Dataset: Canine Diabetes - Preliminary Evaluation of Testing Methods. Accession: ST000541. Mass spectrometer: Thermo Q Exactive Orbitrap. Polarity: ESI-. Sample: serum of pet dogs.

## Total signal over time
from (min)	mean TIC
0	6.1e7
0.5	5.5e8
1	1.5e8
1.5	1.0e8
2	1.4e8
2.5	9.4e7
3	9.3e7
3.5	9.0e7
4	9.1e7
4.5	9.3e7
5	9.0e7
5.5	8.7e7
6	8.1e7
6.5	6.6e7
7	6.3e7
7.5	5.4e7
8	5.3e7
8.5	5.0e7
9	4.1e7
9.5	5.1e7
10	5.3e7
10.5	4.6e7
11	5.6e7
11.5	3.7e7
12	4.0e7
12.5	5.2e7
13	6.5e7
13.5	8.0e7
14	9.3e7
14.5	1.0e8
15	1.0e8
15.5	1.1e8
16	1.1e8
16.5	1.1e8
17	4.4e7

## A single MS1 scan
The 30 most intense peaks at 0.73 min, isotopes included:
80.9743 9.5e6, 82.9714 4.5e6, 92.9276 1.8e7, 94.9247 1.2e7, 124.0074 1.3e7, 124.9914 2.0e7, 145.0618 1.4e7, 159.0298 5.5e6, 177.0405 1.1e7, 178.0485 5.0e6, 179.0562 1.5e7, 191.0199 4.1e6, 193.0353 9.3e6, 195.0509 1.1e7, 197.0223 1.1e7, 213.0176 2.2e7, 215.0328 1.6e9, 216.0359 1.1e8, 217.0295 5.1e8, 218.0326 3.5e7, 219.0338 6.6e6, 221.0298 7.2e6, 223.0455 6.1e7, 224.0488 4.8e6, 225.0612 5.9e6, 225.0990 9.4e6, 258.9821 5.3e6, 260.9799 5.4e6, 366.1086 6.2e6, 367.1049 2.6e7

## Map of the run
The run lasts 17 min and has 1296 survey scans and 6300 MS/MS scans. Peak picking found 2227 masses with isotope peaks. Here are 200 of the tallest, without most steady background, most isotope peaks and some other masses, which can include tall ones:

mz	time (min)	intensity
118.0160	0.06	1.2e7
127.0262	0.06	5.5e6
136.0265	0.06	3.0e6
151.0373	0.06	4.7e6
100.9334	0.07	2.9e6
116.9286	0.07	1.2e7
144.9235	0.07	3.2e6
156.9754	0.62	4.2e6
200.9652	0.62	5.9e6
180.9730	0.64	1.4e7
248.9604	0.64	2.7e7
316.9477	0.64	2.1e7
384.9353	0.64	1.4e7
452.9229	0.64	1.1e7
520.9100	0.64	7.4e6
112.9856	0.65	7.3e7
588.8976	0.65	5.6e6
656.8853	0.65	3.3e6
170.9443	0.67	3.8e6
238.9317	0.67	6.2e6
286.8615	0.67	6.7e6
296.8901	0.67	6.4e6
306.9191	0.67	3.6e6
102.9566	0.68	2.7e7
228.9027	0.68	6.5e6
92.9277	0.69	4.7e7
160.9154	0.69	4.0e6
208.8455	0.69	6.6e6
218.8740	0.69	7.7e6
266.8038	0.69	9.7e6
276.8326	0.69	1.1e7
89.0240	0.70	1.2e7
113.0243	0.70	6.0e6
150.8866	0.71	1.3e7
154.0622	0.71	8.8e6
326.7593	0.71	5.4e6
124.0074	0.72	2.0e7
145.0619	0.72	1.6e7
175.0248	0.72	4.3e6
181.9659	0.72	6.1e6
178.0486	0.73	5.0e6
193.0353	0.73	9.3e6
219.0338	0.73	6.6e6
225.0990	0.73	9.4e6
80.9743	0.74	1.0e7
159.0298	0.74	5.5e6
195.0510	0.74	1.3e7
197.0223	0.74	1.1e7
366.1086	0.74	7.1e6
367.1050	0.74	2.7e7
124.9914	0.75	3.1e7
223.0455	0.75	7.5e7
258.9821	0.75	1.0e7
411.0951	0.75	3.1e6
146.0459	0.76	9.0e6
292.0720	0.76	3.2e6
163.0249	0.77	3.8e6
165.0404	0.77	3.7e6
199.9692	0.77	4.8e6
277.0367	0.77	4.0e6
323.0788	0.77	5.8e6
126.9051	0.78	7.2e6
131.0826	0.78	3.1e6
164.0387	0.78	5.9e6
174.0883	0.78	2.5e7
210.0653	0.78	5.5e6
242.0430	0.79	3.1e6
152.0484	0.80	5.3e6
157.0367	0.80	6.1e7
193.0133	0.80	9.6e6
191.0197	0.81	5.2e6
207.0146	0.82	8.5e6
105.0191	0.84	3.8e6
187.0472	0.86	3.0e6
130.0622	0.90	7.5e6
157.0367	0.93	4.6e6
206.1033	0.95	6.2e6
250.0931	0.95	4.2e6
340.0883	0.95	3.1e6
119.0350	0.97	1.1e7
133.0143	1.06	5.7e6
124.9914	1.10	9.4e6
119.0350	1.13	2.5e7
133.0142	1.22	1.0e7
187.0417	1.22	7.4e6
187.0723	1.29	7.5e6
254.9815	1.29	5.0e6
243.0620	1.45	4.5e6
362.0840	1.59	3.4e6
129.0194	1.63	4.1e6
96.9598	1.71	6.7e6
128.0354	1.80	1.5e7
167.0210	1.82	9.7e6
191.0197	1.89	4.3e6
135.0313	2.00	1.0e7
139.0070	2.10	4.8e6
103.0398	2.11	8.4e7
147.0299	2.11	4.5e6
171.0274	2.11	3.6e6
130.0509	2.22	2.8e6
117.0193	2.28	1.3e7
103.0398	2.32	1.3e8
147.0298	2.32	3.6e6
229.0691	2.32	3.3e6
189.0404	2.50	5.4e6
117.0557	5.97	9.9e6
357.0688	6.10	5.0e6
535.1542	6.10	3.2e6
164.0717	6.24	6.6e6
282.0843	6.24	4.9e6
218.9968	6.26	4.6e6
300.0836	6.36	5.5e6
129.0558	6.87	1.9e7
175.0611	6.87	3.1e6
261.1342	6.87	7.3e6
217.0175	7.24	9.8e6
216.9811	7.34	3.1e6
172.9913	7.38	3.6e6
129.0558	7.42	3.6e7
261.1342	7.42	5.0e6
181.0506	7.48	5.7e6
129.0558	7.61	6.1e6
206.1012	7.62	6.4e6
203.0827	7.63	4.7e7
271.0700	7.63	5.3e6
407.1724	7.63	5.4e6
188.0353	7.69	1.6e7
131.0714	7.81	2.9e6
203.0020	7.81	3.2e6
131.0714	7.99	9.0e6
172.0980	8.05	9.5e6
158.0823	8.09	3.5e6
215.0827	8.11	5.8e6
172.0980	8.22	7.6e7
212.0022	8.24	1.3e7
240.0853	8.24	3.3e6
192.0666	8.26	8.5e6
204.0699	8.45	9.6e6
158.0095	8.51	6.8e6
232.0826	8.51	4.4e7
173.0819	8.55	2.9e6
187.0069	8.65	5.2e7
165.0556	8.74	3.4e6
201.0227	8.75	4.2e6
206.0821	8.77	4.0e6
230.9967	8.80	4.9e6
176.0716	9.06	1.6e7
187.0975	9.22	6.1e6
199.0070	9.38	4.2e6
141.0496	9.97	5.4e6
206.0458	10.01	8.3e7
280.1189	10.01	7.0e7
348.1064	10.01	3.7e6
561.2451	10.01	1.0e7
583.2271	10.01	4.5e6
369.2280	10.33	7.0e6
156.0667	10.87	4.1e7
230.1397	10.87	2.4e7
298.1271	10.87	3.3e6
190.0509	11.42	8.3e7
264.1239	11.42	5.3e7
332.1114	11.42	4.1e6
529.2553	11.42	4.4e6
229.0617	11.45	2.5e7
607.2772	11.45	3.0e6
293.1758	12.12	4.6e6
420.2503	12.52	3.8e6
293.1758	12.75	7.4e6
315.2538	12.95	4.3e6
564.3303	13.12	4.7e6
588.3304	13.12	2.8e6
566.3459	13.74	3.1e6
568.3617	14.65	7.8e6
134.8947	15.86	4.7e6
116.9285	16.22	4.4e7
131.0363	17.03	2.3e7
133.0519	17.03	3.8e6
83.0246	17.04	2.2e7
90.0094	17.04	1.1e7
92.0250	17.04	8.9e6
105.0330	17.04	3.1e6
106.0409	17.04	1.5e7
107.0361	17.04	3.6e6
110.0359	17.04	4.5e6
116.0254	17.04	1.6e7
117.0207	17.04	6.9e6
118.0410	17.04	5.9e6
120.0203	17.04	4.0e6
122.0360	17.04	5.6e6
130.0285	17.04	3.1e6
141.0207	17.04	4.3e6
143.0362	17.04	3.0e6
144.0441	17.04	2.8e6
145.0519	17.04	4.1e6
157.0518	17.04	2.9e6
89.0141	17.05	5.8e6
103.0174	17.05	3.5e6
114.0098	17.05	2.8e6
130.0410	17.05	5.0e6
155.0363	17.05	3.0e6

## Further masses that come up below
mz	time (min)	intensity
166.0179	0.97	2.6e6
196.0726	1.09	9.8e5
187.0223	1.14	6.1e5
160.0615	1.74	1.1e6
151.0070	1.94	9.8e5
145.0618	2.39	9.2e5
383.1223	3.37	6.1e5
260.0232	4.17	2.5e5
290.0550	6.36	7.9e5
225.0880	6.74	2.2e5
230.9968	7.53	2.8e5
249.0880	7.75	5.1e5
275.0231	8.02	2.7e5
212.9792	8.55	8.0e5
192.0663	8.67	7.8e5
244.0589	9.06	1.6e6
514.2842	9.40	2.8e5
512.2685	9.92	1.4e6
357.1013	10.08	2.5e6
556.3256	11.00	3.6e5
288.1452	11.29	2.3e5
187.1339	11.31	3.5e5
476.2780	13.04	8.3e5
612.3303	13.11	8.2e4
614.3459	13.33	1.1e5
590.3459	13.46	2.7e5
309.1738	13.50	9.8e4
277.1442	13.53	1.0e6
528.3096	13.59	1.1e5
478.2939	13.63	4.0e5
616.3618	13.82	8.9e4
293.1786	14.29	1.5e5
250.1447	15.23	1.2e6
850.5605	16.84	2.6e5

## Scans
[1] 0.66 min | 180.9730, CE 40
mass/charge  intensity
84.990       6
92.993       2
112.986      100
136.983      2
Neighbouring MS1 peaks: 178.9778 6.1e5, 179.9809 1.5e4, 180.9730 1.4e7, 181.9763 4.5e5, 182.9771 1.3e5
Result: Tentatively Trifluoroacetic acid, O=C(O)C(F)(F)F (C2HF3O2, [M-H+HCOONa]-). This ion alone may not settle the call.
Peak assignments: 112.986: C2F3O2- loss of CHNaO2; 84.990: CF3O- loss of C2HNaO3

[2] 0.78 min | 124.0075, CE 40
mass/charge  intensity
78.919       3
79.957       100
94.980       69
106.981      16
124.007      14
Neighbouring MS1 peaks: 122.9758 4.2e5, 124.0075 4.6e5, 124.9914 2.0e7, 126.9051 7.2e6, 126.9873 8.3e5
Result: [M-H]- of C2H7NO3S: Taurine, NCCS(=O)(=O)O. Likely class: Organic sulfonic acids and derivatives.
Peak assignments: 124.007: C2H6NO3S- (precursor); 106.981: C2H3O3S- loss of NH3; 94.980: CH3O3S- loss of CH3N
Ranked candidates for C2H7NO3S [M-H]-: Taurine, NCCS(=O)(=O)O, p=0.92; something else, p=0.08

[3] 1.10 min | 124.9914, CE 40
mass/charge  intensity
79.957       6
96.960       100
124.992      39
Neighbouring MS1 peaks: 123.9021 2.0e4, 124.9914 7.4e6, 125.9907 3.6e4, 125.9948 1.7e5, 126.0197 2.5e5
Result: [M-H]- of C2H6O4S: Ethyl sulfate, CCOS(=O)(=O)O.
Peak assignments: 124.992: C2H5O4S- (precursor); 96.960: HO4S- hydrogen sulfate
Ranked candidates for C2H6O4S [M-H]-: Ethyl sulfate, CCOS(=O)(=O)O, p=0.96; something else, p=0.04

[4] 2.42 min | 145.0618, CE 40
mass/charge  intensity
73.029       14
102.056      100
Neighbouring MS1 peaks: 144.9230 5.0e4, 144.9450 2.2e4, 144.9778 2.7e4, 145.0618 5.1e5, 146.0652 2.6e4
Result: [M-H]- of C5H10N2O3, probably beta-Ureidoisobutyric acid, CC(CNC(N)=O)C(=O)O. Likely class: Carboxylic acids and derivatives.
Peak assignments: 102.056: C4H8NO2- loss of HNCO; 73.029: C3H5O2- loss of C2H4N2O
Ranked candidates for C5H10N2O3 [M-H]-: beta-Ureidoisobutyric acid, CC(CNC(N)=O)C(=O)O, p=0.86; something else, p=0.14

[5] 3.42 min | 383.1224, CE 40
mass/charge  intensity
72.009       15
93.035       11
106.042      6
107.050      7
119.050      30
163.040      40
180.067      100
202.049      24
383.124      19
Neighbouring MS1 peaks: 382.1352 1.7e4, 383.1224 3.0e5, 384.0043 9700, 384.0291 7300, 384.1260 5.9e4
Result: [2M+Na-2H]- of Tyrosine (C9H11NO3); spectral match. NC(Cc1ccc(O)cc1)C(=O)O. (Organic acids and derivatives > Carboxylic acids and derivatives).
Peak assignments: 383.124: C18H20N2NaO6- (precursor); 202.049: C9H9NNaO3-; 180.067: C9H10NO3-; 163.040: C9H7O3- from *C(Cc1ccc(O)cc1)C(=O)O; 119.050: C8H7O-; 93.035: C6H5O- from *c1ccc(O)cc1; 72.009: C2H2NO2-

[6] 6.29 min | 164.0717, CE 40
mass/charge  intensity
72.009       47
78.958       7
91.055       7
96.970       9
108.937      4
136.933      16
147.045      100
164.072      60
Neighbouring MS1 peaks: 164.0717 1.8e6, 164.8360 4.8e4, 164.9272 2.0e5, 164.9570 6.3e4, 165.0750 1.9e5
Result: [M-H]-, C9H11NO2, NC(Cc1ccccc1)C(=O)O, Phenylalanine [level 2].
Peak assignments: 164.072: C9H10NO2- (precursor); 147.045: C9H7O2- loss of NH3; 72.009: C2H2NO2- loss of C7H8

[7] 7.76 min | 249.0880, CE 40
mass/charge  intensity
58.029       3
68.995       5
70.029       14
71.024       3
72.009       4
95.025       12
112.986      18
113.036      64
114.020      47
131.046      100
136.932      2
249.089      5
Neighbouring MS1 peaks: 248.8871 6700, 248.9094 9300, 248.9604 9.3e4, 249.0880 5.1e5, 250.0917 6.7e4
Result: Tentatively 4-amino-4-oxo-2-[(2-phenylacetyl)amino]butanoic acid, NC(=O)CC(NC(=O)Cc1ccccc1)C(=O)O (C12H14N2O4, [M-H]-).
Peak assignments: 249.089: C12H13N2O4- (precursor); 131.046: C4H7N2O3-; 114.020: C4H4NO3-; 113.036: C4H5N2O2-; 95.025: C4H3N2O-; 72.009: C2H2NO2-; 70.029: C3H4NO-
Ranked candidates for C12H14N2O4 [M-H]-: 4-amino-4-oxo-2-[(2-phenylacetyl)amino]butanoic acid, NC(=O)CC(NC(=O)Cc1ccccc1)C(=O)O, p=0.66; something else, p=0.34

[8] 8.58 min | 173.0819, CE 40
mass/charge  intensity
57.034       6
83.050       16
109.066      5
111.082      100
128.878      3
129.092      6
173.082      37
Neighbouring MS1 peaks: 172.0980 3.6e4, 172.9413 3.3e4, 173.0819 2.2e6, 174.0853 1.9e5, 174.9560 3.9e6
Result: Neutral formula C8H14O4 ([M-H]-); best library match Suberic acid, SMILES O=C(O)CCCCCCC(=O)O. Belongs to Lipids and lipid-like molecules / Fatty Acyls.
Peak assignments: 173.082: C8H13O4- (precursor); 129.092: C7H13O2- loss of CO2; 111.082: C7H11O- loss of CH2O3; 109.066: C7H9O- loss of CH2O2 + H2O; 83.050: C5H7O- loss of C3H6O3; 57.034: C3H5O-

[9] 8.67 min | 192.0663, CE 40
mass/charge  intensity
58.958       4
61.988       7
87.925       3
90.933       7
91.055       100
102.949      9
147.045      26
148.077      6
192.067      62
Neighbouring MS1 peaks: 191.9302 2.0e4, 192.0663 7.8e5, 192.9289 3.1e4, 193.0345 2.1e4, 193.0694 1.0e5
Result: [M-H]- of C10H11NO3, probably N-Formyl-phenylalanine, O=CNC(Cc1ccccc1)C(=O)O.
Peak assignments: 192.067: C10H10NO3- (precursor); 148.077: C9H10NO- loss of CO2; 147.045: C9H7O2- loss of CH3NO; 91.055: C7H7- from *Cc1ccccc1
Ranked candidates for C10H11NO3 [M-H]-: N-Formyl-phenylalanine, O=CNC(Cc1ccccc1)C(=O)O, p=0.76; something else, p=0.24

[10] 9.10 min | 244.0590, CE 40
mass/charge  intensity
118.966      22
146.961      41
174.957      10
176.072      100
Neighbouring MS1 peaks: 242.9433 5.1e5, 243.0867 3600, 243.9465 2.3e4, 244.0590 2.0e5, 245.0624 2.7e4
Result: Tentatively 1,2,3,4-Tetrahydroisoquinoline-3-carboxylic acid, O=C(O)C1Cc2ccccc2CN1 or a related isomer (C10H11NO2, [M-H+HCOONa]-). This ion alone may not settle the call.
Peak assignments: 176.072: C10H10NO2- loss of CHNaO2

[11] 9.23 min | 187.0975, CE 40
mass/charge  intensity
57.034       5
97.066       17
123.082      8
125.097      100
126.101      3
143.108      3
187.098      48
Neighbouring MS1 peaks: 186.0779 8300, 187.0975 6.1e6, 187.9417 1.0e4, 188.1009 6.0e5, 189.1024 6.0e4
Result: Azelaic acid, C9H16O4, [M-H]-, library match (level 2). SMILES O=C(O)CCCCCCCC(=O)O Shorthand FA 9:1;O2.
Peak assignments: 187.098: C9H15O4- (precursor); 143.108: C8H15O2- loss of CO2; 125.097: C8H13O- loss of CH2O3; 123.082: C8H11O- loss of CH2O2 + H2O; 97.066: C6H9O- loss of C3H6O3; 57.034: C3H5O-

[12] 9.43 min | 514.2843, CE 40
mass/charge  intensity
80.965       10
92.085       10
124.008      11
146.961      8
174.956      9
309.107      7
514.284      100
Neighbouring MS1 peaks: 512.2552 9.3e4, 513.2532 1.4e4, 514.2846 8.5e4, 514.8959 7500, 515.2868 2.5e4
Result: Tentatively Taurocholic acid, CC(CCC(=O)NCCS(=O)(=O)O)C1CCC2C3C(O)CC4CC(O)CCC4(C)C3CC(O)C12C or a related isomer (C26H45NO7S, [M-H]-).

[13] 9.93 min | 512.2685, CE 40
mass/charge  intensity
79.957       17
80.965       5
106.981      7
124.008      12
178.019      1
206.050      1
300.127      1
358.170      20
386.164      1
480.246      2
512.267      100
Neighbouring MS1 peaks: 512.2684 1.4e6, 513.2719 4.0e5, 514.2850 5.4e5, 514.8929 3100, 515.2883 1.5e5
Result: Tentatively 7-oxo-taurodeoxycholate, CC(CCC(=O)NCCS(=O)(=O)O)C1CCC2C3C(=O)CC4CC(O)CCC4(C)C3CC(O)C12C or a related isomer (C26H43NO7S, [M-H]-). Likely class: Steroids and steroid derivatives.
Peak assignments: 512.267: C26H42NO7S- (precursor); 386.164: C18H28NO6S-; 358.170: C17H28NO5S-; 300.127: C14H22NO4S-; 124.008: C2H6NO3S-; 106.981: C2H3O3S-; 80.965: HO3S-
Ranked candidates for C26H43NO7S [M-H]-: 7-oxo-taurodeoxycholate, CC(CCC(=O)NCCS(=O)(=O)O)C1CCC2C3C(=O)CC4CC(O)CCC4(C)C3CC(O)C12C, p=0.18; CC(C=CC(=O)NCCS(=O)(=O)O)C1CCC2C3C(O)C(O)C4CC(O)CCC4(C)C3CCC12C, p=0.11; CC(CCC(=O)NCCS(=O)(=O)O)C1CCC23C4C(CC(O)C12C)C1(C)CCC(O)CC1CC43O, p=0.04; something else, p=0.67

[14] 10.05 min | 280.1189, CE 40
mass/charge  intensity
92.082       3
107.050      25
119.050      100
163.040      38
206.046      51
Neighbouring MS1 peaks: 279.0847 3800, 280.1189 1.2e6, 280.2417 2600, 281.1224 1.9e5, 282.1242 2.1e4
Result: Likely CC(C)(C)OC(=O)NC(Cc1ccc(O)cc1)C(=O)O or a close isomer (C14H19NO5, [M-H]-). Likely class: Carboxylic acids and derivatives.
Peak assignments: 206.046: C10H8NO4- loss of C4H10O; 163.040: C9H7O3-; 119.050: C8H7O-; 107.050: C7H7O-
Ranked candidates for C14H19NO5 [M-H]-: CC(C)(C)OC(=O)NC(Cc1ccc(O)cc1)C(=O)O, p=0.38; CC(C)(C)OC(=O)NC(Cc1cccc(O)c1)C(=O)O, p=0.04; something else, p=0.58

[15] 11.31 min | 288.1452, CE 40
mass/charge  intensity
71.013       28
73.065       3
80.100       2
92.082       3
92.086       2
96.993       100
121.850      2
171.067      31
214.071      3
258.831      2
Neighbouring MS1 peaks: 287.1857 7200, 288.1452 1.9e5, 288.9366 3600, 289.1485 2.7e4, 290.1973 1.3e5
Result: [M-H]- of C13H23NO6, probably CC(C)(C)OC(=O)CC(NC(=O)OC(C)(C)C)C(=O)O. Likely class: Carboxylic acids and derivatives.
Peak assignments: 171.067: C8H11O4- from *C(CC(=O)OC(C)(C)C)C(=O)O; 96.993: C4HO3-; 71.013: C3H3O2-
Ranked candidates for C13H23NO6 [M-H]-: CC(C)(C)OC(=O)CC(NC(=O)OC(C)(C)C)C(=O)O, p=0.77; Boc-d-asp-otbu, CC(C)(C)OC(=O)NC(CC(=O)O)C(=O)OC(C)(C)C, p=0.03; something else, p=0.20

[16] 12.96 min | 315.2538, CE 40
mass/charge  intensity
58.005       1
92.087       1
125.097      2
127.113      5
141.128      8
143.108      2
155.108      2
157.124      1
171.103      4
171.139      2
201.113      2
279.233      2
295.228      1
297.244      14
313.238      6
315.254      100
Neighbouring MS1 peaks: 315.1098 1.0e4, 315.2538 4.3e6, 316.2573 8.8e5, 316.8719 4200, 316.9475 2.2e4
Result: 9,10-Dihydroxystearic acid, C18H36O4, [M-H]-, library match (level 2). SMILES CCCCCCCCC(O)C(O)CCCCCCCC(=O)O Chain isomers are possible. Belongs to Fatty Acyls.
Peak assignments: 315.254: C18H35O4- (precursor); 297.244: C18H33O3- loss of H2O; 279.233: C18H31O2- loss of 2 H2O; 201.113: C10H17O4-; 171.139: C10H19O2-; 171.103: C9H15O3-; 155.108: C9H15O2-; 141.128: C9H17O-; 127.113: C8H15O-

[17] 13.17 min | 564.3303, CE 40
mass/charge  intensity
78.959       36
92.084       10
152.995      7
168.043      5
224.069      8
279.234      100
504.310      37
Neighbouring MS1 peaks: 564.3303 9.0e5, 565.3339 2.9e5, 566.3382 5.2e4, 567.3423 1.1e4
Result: lysophosphatidylcholine; LPC 18:2; C26H50NO7P; [M+HCOO]-.
Peak assignments: 504.310: C25H47NO7P- loss of C2H4O2; 279.234: C18H31O2-; 224.069: C7H15NO5P-; 168.043: C4H11NO4P-; 152.995: C3H6O5P-; 78.959: O3P-

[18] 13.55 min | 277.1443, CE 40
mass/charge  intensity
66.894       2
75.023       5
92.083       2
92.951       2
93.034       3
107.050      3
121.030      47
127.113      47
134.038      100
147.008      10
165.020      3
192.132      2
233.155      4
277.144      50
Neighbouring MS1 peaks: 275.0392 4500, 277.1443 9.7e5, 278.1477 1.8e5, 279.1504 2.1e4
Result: Tentatively MEHP, CCCCC(CC)COC(=O)c1ccccc1C(=O)O (C16H22O4, [M-H]-). Likely class: Benzene and substituted derivatives.
Peak assignments: 277.144: C16H21O4- (precursor); 233.155: C15H21O2- loss of CO2; 134.038: C8H6O2-•; 127.113: C8H15O-; 121.030: C7H5O2-
Ranked candidates for C16H22O4 [M-H]-: MEHP, CCCCC(CC)COC(=O)c1ccccc1C(=O)O, p=0.50; Octyl hydrogen phthalate, CCCCCCCCOC(=O)c1ccccc1C(=O)O, p=0.11; something else, p=0.39

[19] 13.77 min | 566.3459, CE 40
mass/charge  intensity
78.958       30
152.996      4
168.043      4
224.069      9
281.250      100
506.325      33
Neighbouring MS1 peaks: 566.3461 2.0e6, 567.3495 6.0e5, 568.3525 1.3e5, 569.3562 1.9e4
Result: LPC 18:1, C26H52NO7P, [M+HCOO]-; lysophosphatidylcholine by its class-specific fragments.
Peak assignments: 506.325: C25H49NO7P- loss of C2H4O2; 281.250: C18H33O2-; 224.069: C7H15NO5P-; 78.958: O3P-

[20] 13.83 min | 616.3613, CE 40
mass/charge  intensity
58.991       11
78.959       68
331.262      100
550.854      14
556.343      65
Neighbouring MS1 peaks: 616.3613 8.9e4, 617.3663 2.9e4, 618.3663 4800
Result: Lipid: LPC 22:4 (C30H54NO7P, [M+HCOO]-).
Peak assignments: 78.959: O3P-

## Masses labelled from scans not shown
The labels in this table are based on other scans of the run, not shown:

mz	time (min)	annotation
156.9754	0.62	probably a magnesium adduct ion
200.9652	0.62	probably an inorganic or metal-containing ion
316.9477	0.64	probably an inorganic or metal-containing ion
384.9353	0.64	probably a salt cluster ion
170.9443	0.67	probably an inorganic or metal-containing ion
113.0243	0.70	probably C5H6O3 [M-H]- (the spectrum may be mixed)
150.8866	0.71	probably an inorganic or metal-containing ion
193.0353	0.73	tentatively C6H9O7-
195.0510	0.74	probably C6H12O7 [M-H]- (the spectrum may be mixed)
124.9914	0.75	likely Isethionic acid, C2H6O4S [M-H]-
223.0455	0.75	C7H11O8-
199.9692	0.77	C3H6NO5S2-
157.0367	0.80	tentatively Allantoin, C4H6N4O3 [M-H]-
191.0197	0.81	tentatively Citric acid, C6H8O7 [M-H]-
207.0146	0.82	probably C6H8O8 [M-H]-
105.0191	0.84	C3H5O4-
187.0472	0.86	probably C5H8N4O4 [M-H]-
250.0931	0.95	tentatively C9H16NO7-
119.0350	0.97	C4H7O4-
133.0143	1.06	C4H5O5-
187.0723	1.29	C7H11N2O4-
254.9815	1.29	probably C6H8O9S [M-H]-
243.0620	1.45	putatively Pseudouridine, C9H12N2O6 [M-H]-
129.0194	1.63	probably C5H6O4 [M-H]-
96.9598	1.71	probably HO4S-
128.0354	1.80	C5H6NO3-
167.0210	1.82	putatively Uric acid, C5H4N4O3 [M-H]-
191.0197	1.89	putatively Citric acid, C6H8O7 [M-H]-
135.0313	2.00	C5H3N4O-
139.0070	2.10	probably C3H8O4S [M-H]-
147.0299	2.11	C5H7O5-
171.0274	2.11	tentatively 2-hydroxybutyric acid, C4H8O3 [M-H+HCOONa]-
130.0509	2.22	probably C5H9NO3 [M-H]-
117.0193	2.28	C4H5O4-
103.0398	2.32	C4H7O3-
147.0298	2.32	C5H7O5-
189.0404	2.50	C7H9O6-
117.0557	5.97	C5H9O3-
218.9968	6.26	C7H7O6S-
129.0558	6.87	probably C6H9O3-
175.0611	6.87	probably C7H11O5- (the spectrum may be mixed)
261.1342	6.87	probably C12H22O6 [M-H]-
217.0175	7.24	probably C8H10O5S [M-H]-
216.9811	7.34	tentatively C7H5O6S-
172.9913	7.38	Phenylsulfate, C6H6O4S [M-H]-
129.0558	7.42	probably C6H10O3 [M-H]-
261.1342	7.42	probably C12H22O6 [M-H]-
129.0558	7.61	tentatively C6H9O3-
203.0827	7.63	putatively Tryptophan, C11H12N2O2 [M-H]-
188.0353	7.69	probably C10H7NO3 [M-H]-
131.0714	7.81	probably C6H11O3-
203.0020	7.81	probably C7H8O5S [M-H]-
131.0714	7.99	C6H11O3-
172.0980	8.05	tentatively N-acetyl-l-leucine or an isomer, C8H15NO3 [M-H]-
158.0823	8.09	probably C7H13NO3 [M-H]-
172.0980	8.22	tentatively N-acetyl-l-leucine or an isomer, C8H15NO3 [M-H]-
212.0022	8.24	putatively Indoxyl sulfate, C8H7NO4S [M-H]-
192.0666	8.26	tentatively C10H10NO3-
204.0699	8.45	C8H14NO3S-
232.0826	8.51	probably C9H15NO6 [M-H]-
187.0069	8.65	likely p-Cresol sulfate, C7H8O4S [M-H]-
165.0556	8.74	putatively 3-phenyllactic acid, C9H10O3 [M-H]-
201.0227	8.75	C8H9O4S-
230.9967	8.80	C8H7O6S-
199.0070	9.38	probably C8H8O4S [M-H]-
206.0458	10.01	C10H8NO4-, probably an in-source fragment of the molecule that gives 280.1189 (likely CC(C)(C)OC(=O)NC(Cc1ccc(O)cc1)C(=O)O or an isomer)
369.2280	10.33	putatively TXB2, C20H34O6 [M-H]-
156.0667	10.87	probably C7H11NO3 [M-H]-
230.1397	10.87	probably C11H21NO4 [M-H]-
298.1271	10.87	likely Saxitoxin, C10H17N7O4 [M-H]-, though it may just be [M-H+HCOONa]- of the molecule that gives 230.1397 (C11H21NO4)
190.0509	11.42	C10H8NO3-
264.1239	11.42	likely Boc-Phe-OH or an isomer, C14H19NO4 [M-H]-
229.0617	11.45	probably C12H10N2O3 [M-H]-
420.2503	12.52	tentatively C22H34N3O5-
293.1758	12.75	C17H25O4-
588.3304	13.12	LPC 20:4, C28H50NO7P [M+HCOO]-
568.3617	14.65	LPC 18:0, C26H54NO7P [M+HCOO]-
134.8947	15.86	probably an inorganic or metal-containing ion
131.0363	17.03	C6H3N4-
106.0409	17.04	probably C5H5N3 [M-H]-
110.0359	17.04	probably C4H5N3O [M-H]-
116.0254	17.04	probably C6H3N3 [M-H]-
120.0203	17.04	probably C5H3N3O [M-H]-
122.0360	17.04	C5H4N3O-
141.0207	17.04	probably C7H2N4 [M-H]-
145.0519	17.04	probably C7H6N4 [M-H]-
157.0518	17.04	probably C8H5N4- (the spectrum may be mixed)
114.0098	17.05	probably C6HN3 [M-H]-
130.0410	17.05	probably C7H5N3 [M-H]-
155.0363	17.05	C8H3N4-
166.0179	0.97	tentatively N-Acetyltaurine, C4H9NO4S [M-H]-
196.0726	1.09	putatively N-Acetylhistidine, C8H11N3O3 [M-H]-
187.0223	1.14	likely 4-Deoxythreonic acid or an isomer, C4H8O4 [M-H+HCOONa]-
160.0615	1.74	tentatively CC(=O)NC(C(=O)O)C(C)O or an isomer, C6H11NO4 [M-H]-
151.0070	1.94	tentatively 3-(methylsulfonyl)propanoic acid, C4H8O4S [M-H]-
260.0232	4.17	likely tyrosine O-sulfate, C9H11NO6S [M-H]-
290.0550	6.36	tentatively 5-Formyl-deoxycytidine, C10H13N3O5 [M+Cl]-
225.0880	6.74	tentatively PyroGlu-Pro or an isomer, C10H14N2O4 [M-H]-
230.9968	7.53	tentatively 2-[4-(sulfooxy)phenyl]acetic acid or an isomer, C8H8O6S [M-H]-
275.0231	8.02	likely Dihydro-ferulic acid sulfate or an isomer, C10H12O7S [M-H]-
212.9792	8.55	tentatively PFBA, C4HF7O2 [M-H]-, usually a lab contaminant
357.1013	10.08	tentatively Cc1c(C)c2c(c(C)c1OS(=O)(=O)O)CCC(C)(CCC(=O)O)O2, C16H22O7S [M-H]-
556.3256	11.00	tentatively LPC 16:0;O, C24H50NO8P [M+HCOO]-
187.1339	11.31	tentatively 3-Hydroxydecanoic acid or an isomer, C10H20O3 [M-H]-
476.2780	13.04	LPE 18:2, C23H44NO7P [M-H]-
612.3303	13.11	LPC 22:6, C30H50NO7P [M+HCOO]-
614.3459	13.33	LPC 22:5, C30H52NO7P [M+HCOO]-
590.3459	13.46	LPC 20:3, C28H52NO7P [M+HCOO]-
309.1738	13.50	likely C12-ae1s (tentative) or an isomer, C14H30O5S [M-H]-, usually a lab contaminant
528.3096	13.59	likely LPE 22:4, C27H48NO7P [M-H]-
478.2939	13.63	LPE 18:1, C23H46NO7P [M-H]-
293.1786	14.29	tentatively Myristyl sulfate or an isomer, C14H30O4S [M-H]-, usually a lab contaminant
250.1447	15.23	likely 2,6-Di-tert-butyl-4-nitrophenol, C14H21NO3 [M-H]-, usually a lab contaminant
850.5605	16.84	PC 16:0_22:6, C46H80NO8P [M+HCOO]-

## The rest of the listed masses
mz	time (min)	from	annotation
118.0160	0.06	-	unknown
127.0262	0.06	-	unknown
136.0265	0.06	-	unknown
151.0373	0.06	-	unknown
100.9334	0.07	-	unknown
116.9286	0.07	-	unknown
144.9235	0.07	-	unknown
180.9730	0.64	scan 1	tentatively Trifluoroacetic acid, C2HF3O2 [M-H+HCOONa]-, usually a lab contaminant
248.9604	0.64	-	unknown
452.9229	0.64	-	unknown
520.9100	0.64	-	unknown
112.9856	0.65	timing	probably [M-H]- of the molecule that gives 180.9730 (tentatively Trifluoroacetic acid), usually a lab contaminant
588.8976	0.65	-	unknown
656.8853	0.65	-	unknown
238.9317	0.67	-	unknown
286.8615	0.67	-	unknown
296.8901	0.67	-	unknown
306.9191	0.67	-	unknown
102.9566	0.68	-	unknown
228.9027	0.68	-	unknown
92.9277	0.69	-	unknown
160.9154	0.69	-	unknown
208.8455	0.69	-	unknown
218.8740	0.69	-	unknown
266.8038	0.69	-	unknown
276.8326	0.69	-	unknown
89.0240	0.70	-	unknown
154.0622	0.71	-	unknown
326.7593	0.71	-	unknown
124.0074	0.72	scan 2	Taurine, C2H7NO3S [M-H]-
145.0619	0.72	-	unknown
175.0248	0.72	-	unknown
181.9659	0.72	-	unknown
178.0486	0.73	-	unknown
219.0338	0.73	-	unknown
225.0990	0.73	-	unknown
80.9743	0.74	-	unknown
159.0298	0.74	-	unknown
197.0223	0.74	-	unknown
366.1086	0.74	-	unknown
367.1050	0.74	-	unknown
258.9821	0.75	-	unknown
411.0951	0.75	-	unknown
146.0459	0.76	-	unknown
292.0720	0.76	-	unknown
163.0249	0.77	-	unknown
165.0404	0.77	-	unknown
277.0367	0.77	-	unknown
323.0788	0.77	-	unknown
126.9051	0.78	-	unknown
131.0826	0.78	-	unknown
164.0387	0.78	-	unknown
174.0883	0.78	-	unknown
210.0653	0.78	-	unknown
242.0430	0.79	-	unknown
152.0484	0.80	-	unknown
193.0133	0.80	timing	probably [M+Cl]- of the molecule that gives 157.0367 (tentatively Allantoin)
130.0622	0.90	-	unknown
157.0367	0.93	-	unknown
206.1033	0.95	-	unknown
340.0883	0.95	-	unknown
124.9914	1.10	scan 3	Ethyl sulfate, C2H6O4S [M-H]-
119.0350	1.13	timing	probably [M-H]- of the molecule that gives 187.0223 (likely 4-Deoxythreonic acid or an isomer)
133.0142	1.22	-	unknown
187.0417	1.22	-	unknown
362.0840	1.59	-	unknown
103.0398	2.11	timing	probably [M-H]- of the molecule that gives 171.0274 (tentatively 2-hydroxybutyric acid)
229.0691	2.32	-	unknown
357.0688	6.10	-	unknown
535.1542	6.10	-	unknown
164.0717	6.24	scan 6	putatively Phenylalanine, C9H11NO2 [M-H]-
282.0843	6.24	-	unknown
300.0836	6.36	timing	probably [M+HCOO]- of the molecule that gives 290.0550 (tentatively 5-Formyl-deoxycytidine)
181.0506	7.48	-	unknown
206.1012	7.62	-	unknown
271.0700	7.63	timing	probably [M-H+HCOONa]- of the molecule that gives 203.0827 (putatively Tryptophan)
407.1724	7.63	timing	probably [2M-H]- of the molecule that gives 203.0827 (putatively Tryptophan)
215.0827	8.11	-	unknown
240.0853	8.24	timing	probably [M-H+HCOONa]- of the molecule that gives 172.0980 (tentatively N-acetyl-l-leucine or an isomer)
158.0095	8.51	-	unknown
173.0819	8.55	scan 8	putatively Suberic acid, C8H14O4 [M-H]-
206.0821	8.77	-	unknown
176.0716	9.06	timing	probably [M-H]- of the molecule that gives 244.0589 (C10H11NO2)
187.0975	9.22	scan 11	putatively Azelaic acid, C9H16O4 [M-H]-
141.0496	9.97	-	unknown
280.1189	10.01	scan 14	likely CC(C)(C)OC(=O)NC(Cc1ccc(O)cc1)C(=O)O or an isomer, C14H19NO5 [M-H]-
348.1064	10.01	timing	probably [M-H+HCOONa]- of the molecule that gives 280.1189 (likely CC(C)(C)OC(=O)NC(Cc1ccc(O)cc1)C(=O)O or an isomer)
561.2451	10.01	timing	probably [2M-H]- of the molecule that gives 280.1189 (likely CC(C)(C)OC(=O)NC(Cc1ccc(O)cc1)C(=O)O or an isomer)
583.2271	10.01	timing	probably [2M+Na-2H]- of the molecule that gives 280.1189 (likely CC(C)(C)OC(=O)NC(Cc1ccc(O)cc1)C(=O)O or an isomer)
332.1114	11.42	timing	probably [M-H+HCOONa]- of the molecule that gives 264.1239 (likely Boc-Phe-OH or an isomer)
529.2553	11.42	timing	probably [2M-H]- of the molecule that gives 264.1239 (likely Boc-Phe-OH or an isomer)
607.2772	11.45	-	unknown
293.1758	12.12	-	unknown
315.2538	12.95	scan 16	putatively 9,10-Dihydroxystearic acid or an isomer, C18H36O4 [M-H]-
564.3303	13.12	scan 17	LPC 18:2, C26H50NO7P [M+HCOO]-
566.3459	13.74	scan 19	LPC 18:1, C26H52NO7P [M+HCOO]-
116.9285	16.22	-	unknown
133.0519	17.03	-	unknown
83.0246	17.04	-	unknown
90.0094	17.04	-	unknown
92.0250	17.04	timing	probably [M-H-H2O]- of the molecule that gives 110.0359 (C4H5N3O)
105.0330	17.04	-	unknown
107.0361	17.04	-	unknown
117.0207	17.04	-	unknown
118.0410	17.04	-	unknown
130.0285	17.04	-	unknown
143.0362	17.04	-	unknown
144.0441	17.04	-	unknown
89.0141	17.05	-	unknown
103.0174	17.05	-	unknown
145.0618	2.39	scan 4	likely beta-Ureidoisobutyric acid, C5H10N2O3 [M-H]-
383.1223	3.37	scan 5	putatively Tyrosine, C9H11NO3 [2M+Na-2H]-
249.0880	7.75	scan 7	tentatively 4-amino-4-oxo-2-[(2-phenylacetyl)amino]butanoic acid, C12H14N2O4 [M-H]-
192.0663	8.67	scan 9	likely N-Formyl-phenylalanine, C10H11NO3 [M-H]-
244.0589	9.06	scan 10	tentatively 1,2,3,4-Tetrahydroisoquinoline-3-carboxylic acid or an isomer, C10H11NO2 [M-H+HCOONa]-
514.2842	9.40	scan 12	tentatively Taurocholic acid or an isomer, C26H45NO7S [M-H]-
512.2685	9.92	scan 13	tentatively 7-oxo-taurodeoxycholate or an isomer, C26H43NO7S [M-H]-
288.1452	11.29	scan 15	likely CC(C)(C)OC(=O)CC(NC(=O)OC(C)(C)C)C(=O)O, C13H23NO6 [M-H]-
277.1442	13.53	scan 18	tentatively MEHP, C16H22O4 [M-H]-, usually a lab contaminant
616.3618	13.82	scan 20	LPC 22:4, C30H54NO7P [M+HCOO]-

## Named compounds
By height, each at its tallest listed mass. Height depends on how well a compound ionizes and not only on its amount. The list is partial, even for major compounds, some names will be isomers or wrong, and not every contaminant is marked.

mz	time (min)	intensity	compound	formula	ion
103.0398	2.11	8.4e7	tentatively 2-hydroxybutyric acid	C4H8O3	probably [M-H]-
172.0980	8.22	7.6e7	tentatively N-acetyl-l-leucine or an isomer	C8H15NO3	[M-H]-
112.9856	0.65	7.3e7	tentatively Trifluoroacetic acid, usually a lab contaminant	C2HF3O2	probably [M-H]-
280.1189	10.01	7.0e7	likely CC(C)(C)OC(=O)NC(Cc1ccc(O)cc1)C(=O)O or an isomer	C14H19NO5	[M-H]-
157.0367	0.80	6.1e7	tentatively Allantoin	C4H6N4O3	[M-H]-
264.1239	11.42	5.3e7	likely Boc-Phe-OH or an isomer	C14H19NO4	[M-H]-
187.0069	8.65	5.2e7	likely p-Cresol sulfate	C7H8O4S	[M-H]-
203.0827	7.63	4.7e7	putatively Tryptophan	C11H12N2O2	[M-H]-
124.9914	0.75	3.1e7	likely Isethionic acid	C2H6O4S	[M-H]-
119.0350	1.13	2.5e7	likely 4-Deoxythreonic acid or an isomer	C4H8O4	probably [M-H]-
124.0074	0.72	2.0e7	Taurine	C2H7NO3S	[M-H]-
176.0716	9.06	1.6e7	tentatively 1,2,3,4-Tetrahydroisoquinoline-3-carboxylic acid or an isomer	C10H11NO2	probably [M-H]-
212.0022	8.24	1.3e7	putatively Indoxyl sulfate	C8H7NO4S	[M-H]-
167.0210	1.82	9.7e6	putatively Uric acid	C5H4N4O3	[M-H]-
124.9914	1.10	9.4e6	Ethyl sulfate	C2H6O4S	[M-H]-
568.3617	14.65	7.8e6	LPC 18:0	C26H54NO7P	[M+HCOO]-
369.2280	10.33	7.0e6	putatively TXB2	C20H34O6	[M-H]-
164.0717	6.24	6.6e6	putatively Phenylalanine	C9H11NO2	[M-H]-
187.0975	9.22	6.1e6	putatively Azelaic acid	C9H16O4	[M-H]-
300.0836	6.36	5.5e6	tentatively 5-Formyl-deoxycytidine	C10H13N3O5	probably [M+HCOO]-
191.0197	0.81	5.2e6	tentatively Citric acid	C6H8O7	[M-H]-
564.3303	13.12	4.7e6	LPC 18:2	C26H50NO7P	[M+HCOO]-
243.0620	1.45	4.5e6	putatively Pseudouridine	C9H12N2O6	[M-H]-
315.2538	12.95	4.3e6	putatively 9,10-Dihydroxystearic acid or an isomer	C18H36O4	[M-H]-
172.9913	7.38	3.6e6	Phenylsulfate	C6H6O4S	[M-H]-
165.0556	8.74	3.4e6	putatively 3-phenyllactic acid	C9H10O3	[M-H]-
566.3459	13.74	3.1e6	LPC 18:1	C26H52NO7P	[M+HCOO]-
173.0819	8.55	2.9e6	putatively Suberic acid	C8H14O4	[M-H]-
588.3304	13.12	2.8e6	LPC 20:4	C28H50NO7P	[M+HCOO]-
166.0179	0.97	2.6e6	tentatively N-Acetyltaurine	C4H9NO4S	[M-H]-
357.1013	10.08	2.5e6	tentatively Cc1c(C)c2c(c(C)c1OS(=O)(=O)O)CCC(C)(CCC(=O)O)O2	C16H22O7S	[M-H]-
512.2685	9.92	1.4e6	tentatively 7-oxo-taurodeoxycholate or an isomer	C26H43NO7S	[M-H]-
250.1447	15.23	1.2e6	likely 2,6-Di-tert-butyl-4-nitrophenol, usually a lab contaminant	C14H21NO3	[M-H]-
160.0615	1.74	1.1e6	tentatively CC(=O)NC(C(=O)O)C(C)O or an isomer	C6H11NO4	[M-H]-
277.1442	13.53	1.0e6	tentatively MEHP, usually a lab contaminant	C16H22O4	[M-H]-
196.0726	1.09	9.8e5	putatively N-Acetylhistidine	C8H11N3O3	[M-H]-
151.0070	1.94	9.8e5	tentatively 3-(methylsulfonyl)propanoic acid	C4H8O4S	[M-H]-
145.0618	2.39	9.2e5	likely beta-Ureidoisobutyric acid	C5H10N2O3	[M-H]-
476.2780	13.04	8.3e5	LPE 18:2	C23H44NO7P	[M-H]-
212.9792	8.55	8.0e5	tentatively PFBA, usually a lab contaminant	C4HF7O2	[M-H]-
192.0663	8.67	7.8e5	likely N-Formyl-phenylalanine	C10H11NO3	[M-H]-
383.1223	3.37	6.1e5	putatively Tyrosine	C9H11NO3	[2M+Na-2H]-
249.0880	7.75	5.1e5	tentatively 4-amino-4-oxo-2-[(2-phenylacetyl)amino]butanoic acid	C12H14N2O4	[M-H]-
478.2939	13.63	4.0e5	LPE 18:1	C23H46NO7P	[M-H]-
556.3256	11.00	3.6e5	tentatively LPC 16:0;O	C24H50NO8P	[M+HCOO]-
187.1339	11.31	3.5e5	tentatively 3-Hydroxydecanoic acid or an isomer	C10H20O3	[M-H]-
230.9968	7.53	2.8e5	tentatively 2-[4-(sulfooxy)phenyl]acetic acid or an isomer	C8H8O6S	[M-H]-
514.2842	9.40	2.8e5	tentatively Taurocholic acid or an isomer	C26H45NO7S	[M-H]-
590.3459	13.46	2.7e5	LPC 20:3	C28H52NO7P	[M+HCOO]-
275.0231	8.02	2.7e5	likely Dihydro-ferulic acid sulfate or an isomer	C10H12O7S	[M-H]-
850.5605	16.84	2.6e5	PC 16:0_22:6	C46H80NO8P	[M+HCOO]-
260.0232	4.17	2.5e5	likely tyrosine O-sulfate	C9H11NO6S	[M-H]-
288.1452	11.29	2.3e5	likely CC(C)(C)OC(=O)CC(NC(=O)OC(C)(C)C)C(=O)O	C13H23NO6	[M-H]-
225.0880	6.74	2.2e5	tentatively PyroGlu-Pro or an isomer	C10H14N2O4	[M-H]-
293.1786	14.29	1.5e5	tentatively Myristyl sulfate or an isomer, usually a lab contaminant	C14H30O4S	[M-H]-
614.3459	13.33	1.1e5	LPC 22:5	C30H52NO7P	[M+HCOO]-
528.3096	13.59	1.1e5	likely LPE 22:4	C27H48NO7P	[M-H]-
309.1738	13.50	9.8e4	likely C12-ae1s (tentative) or an isomer, usually a lab contaminant	C14H30O5S	[M-H]-
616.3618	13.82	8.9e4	LPC 22:4	C30H54NO7P	[M+HCOO]-
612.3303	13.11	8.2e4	LPC 22:6	C30H50NO7P	[M+HCOO]-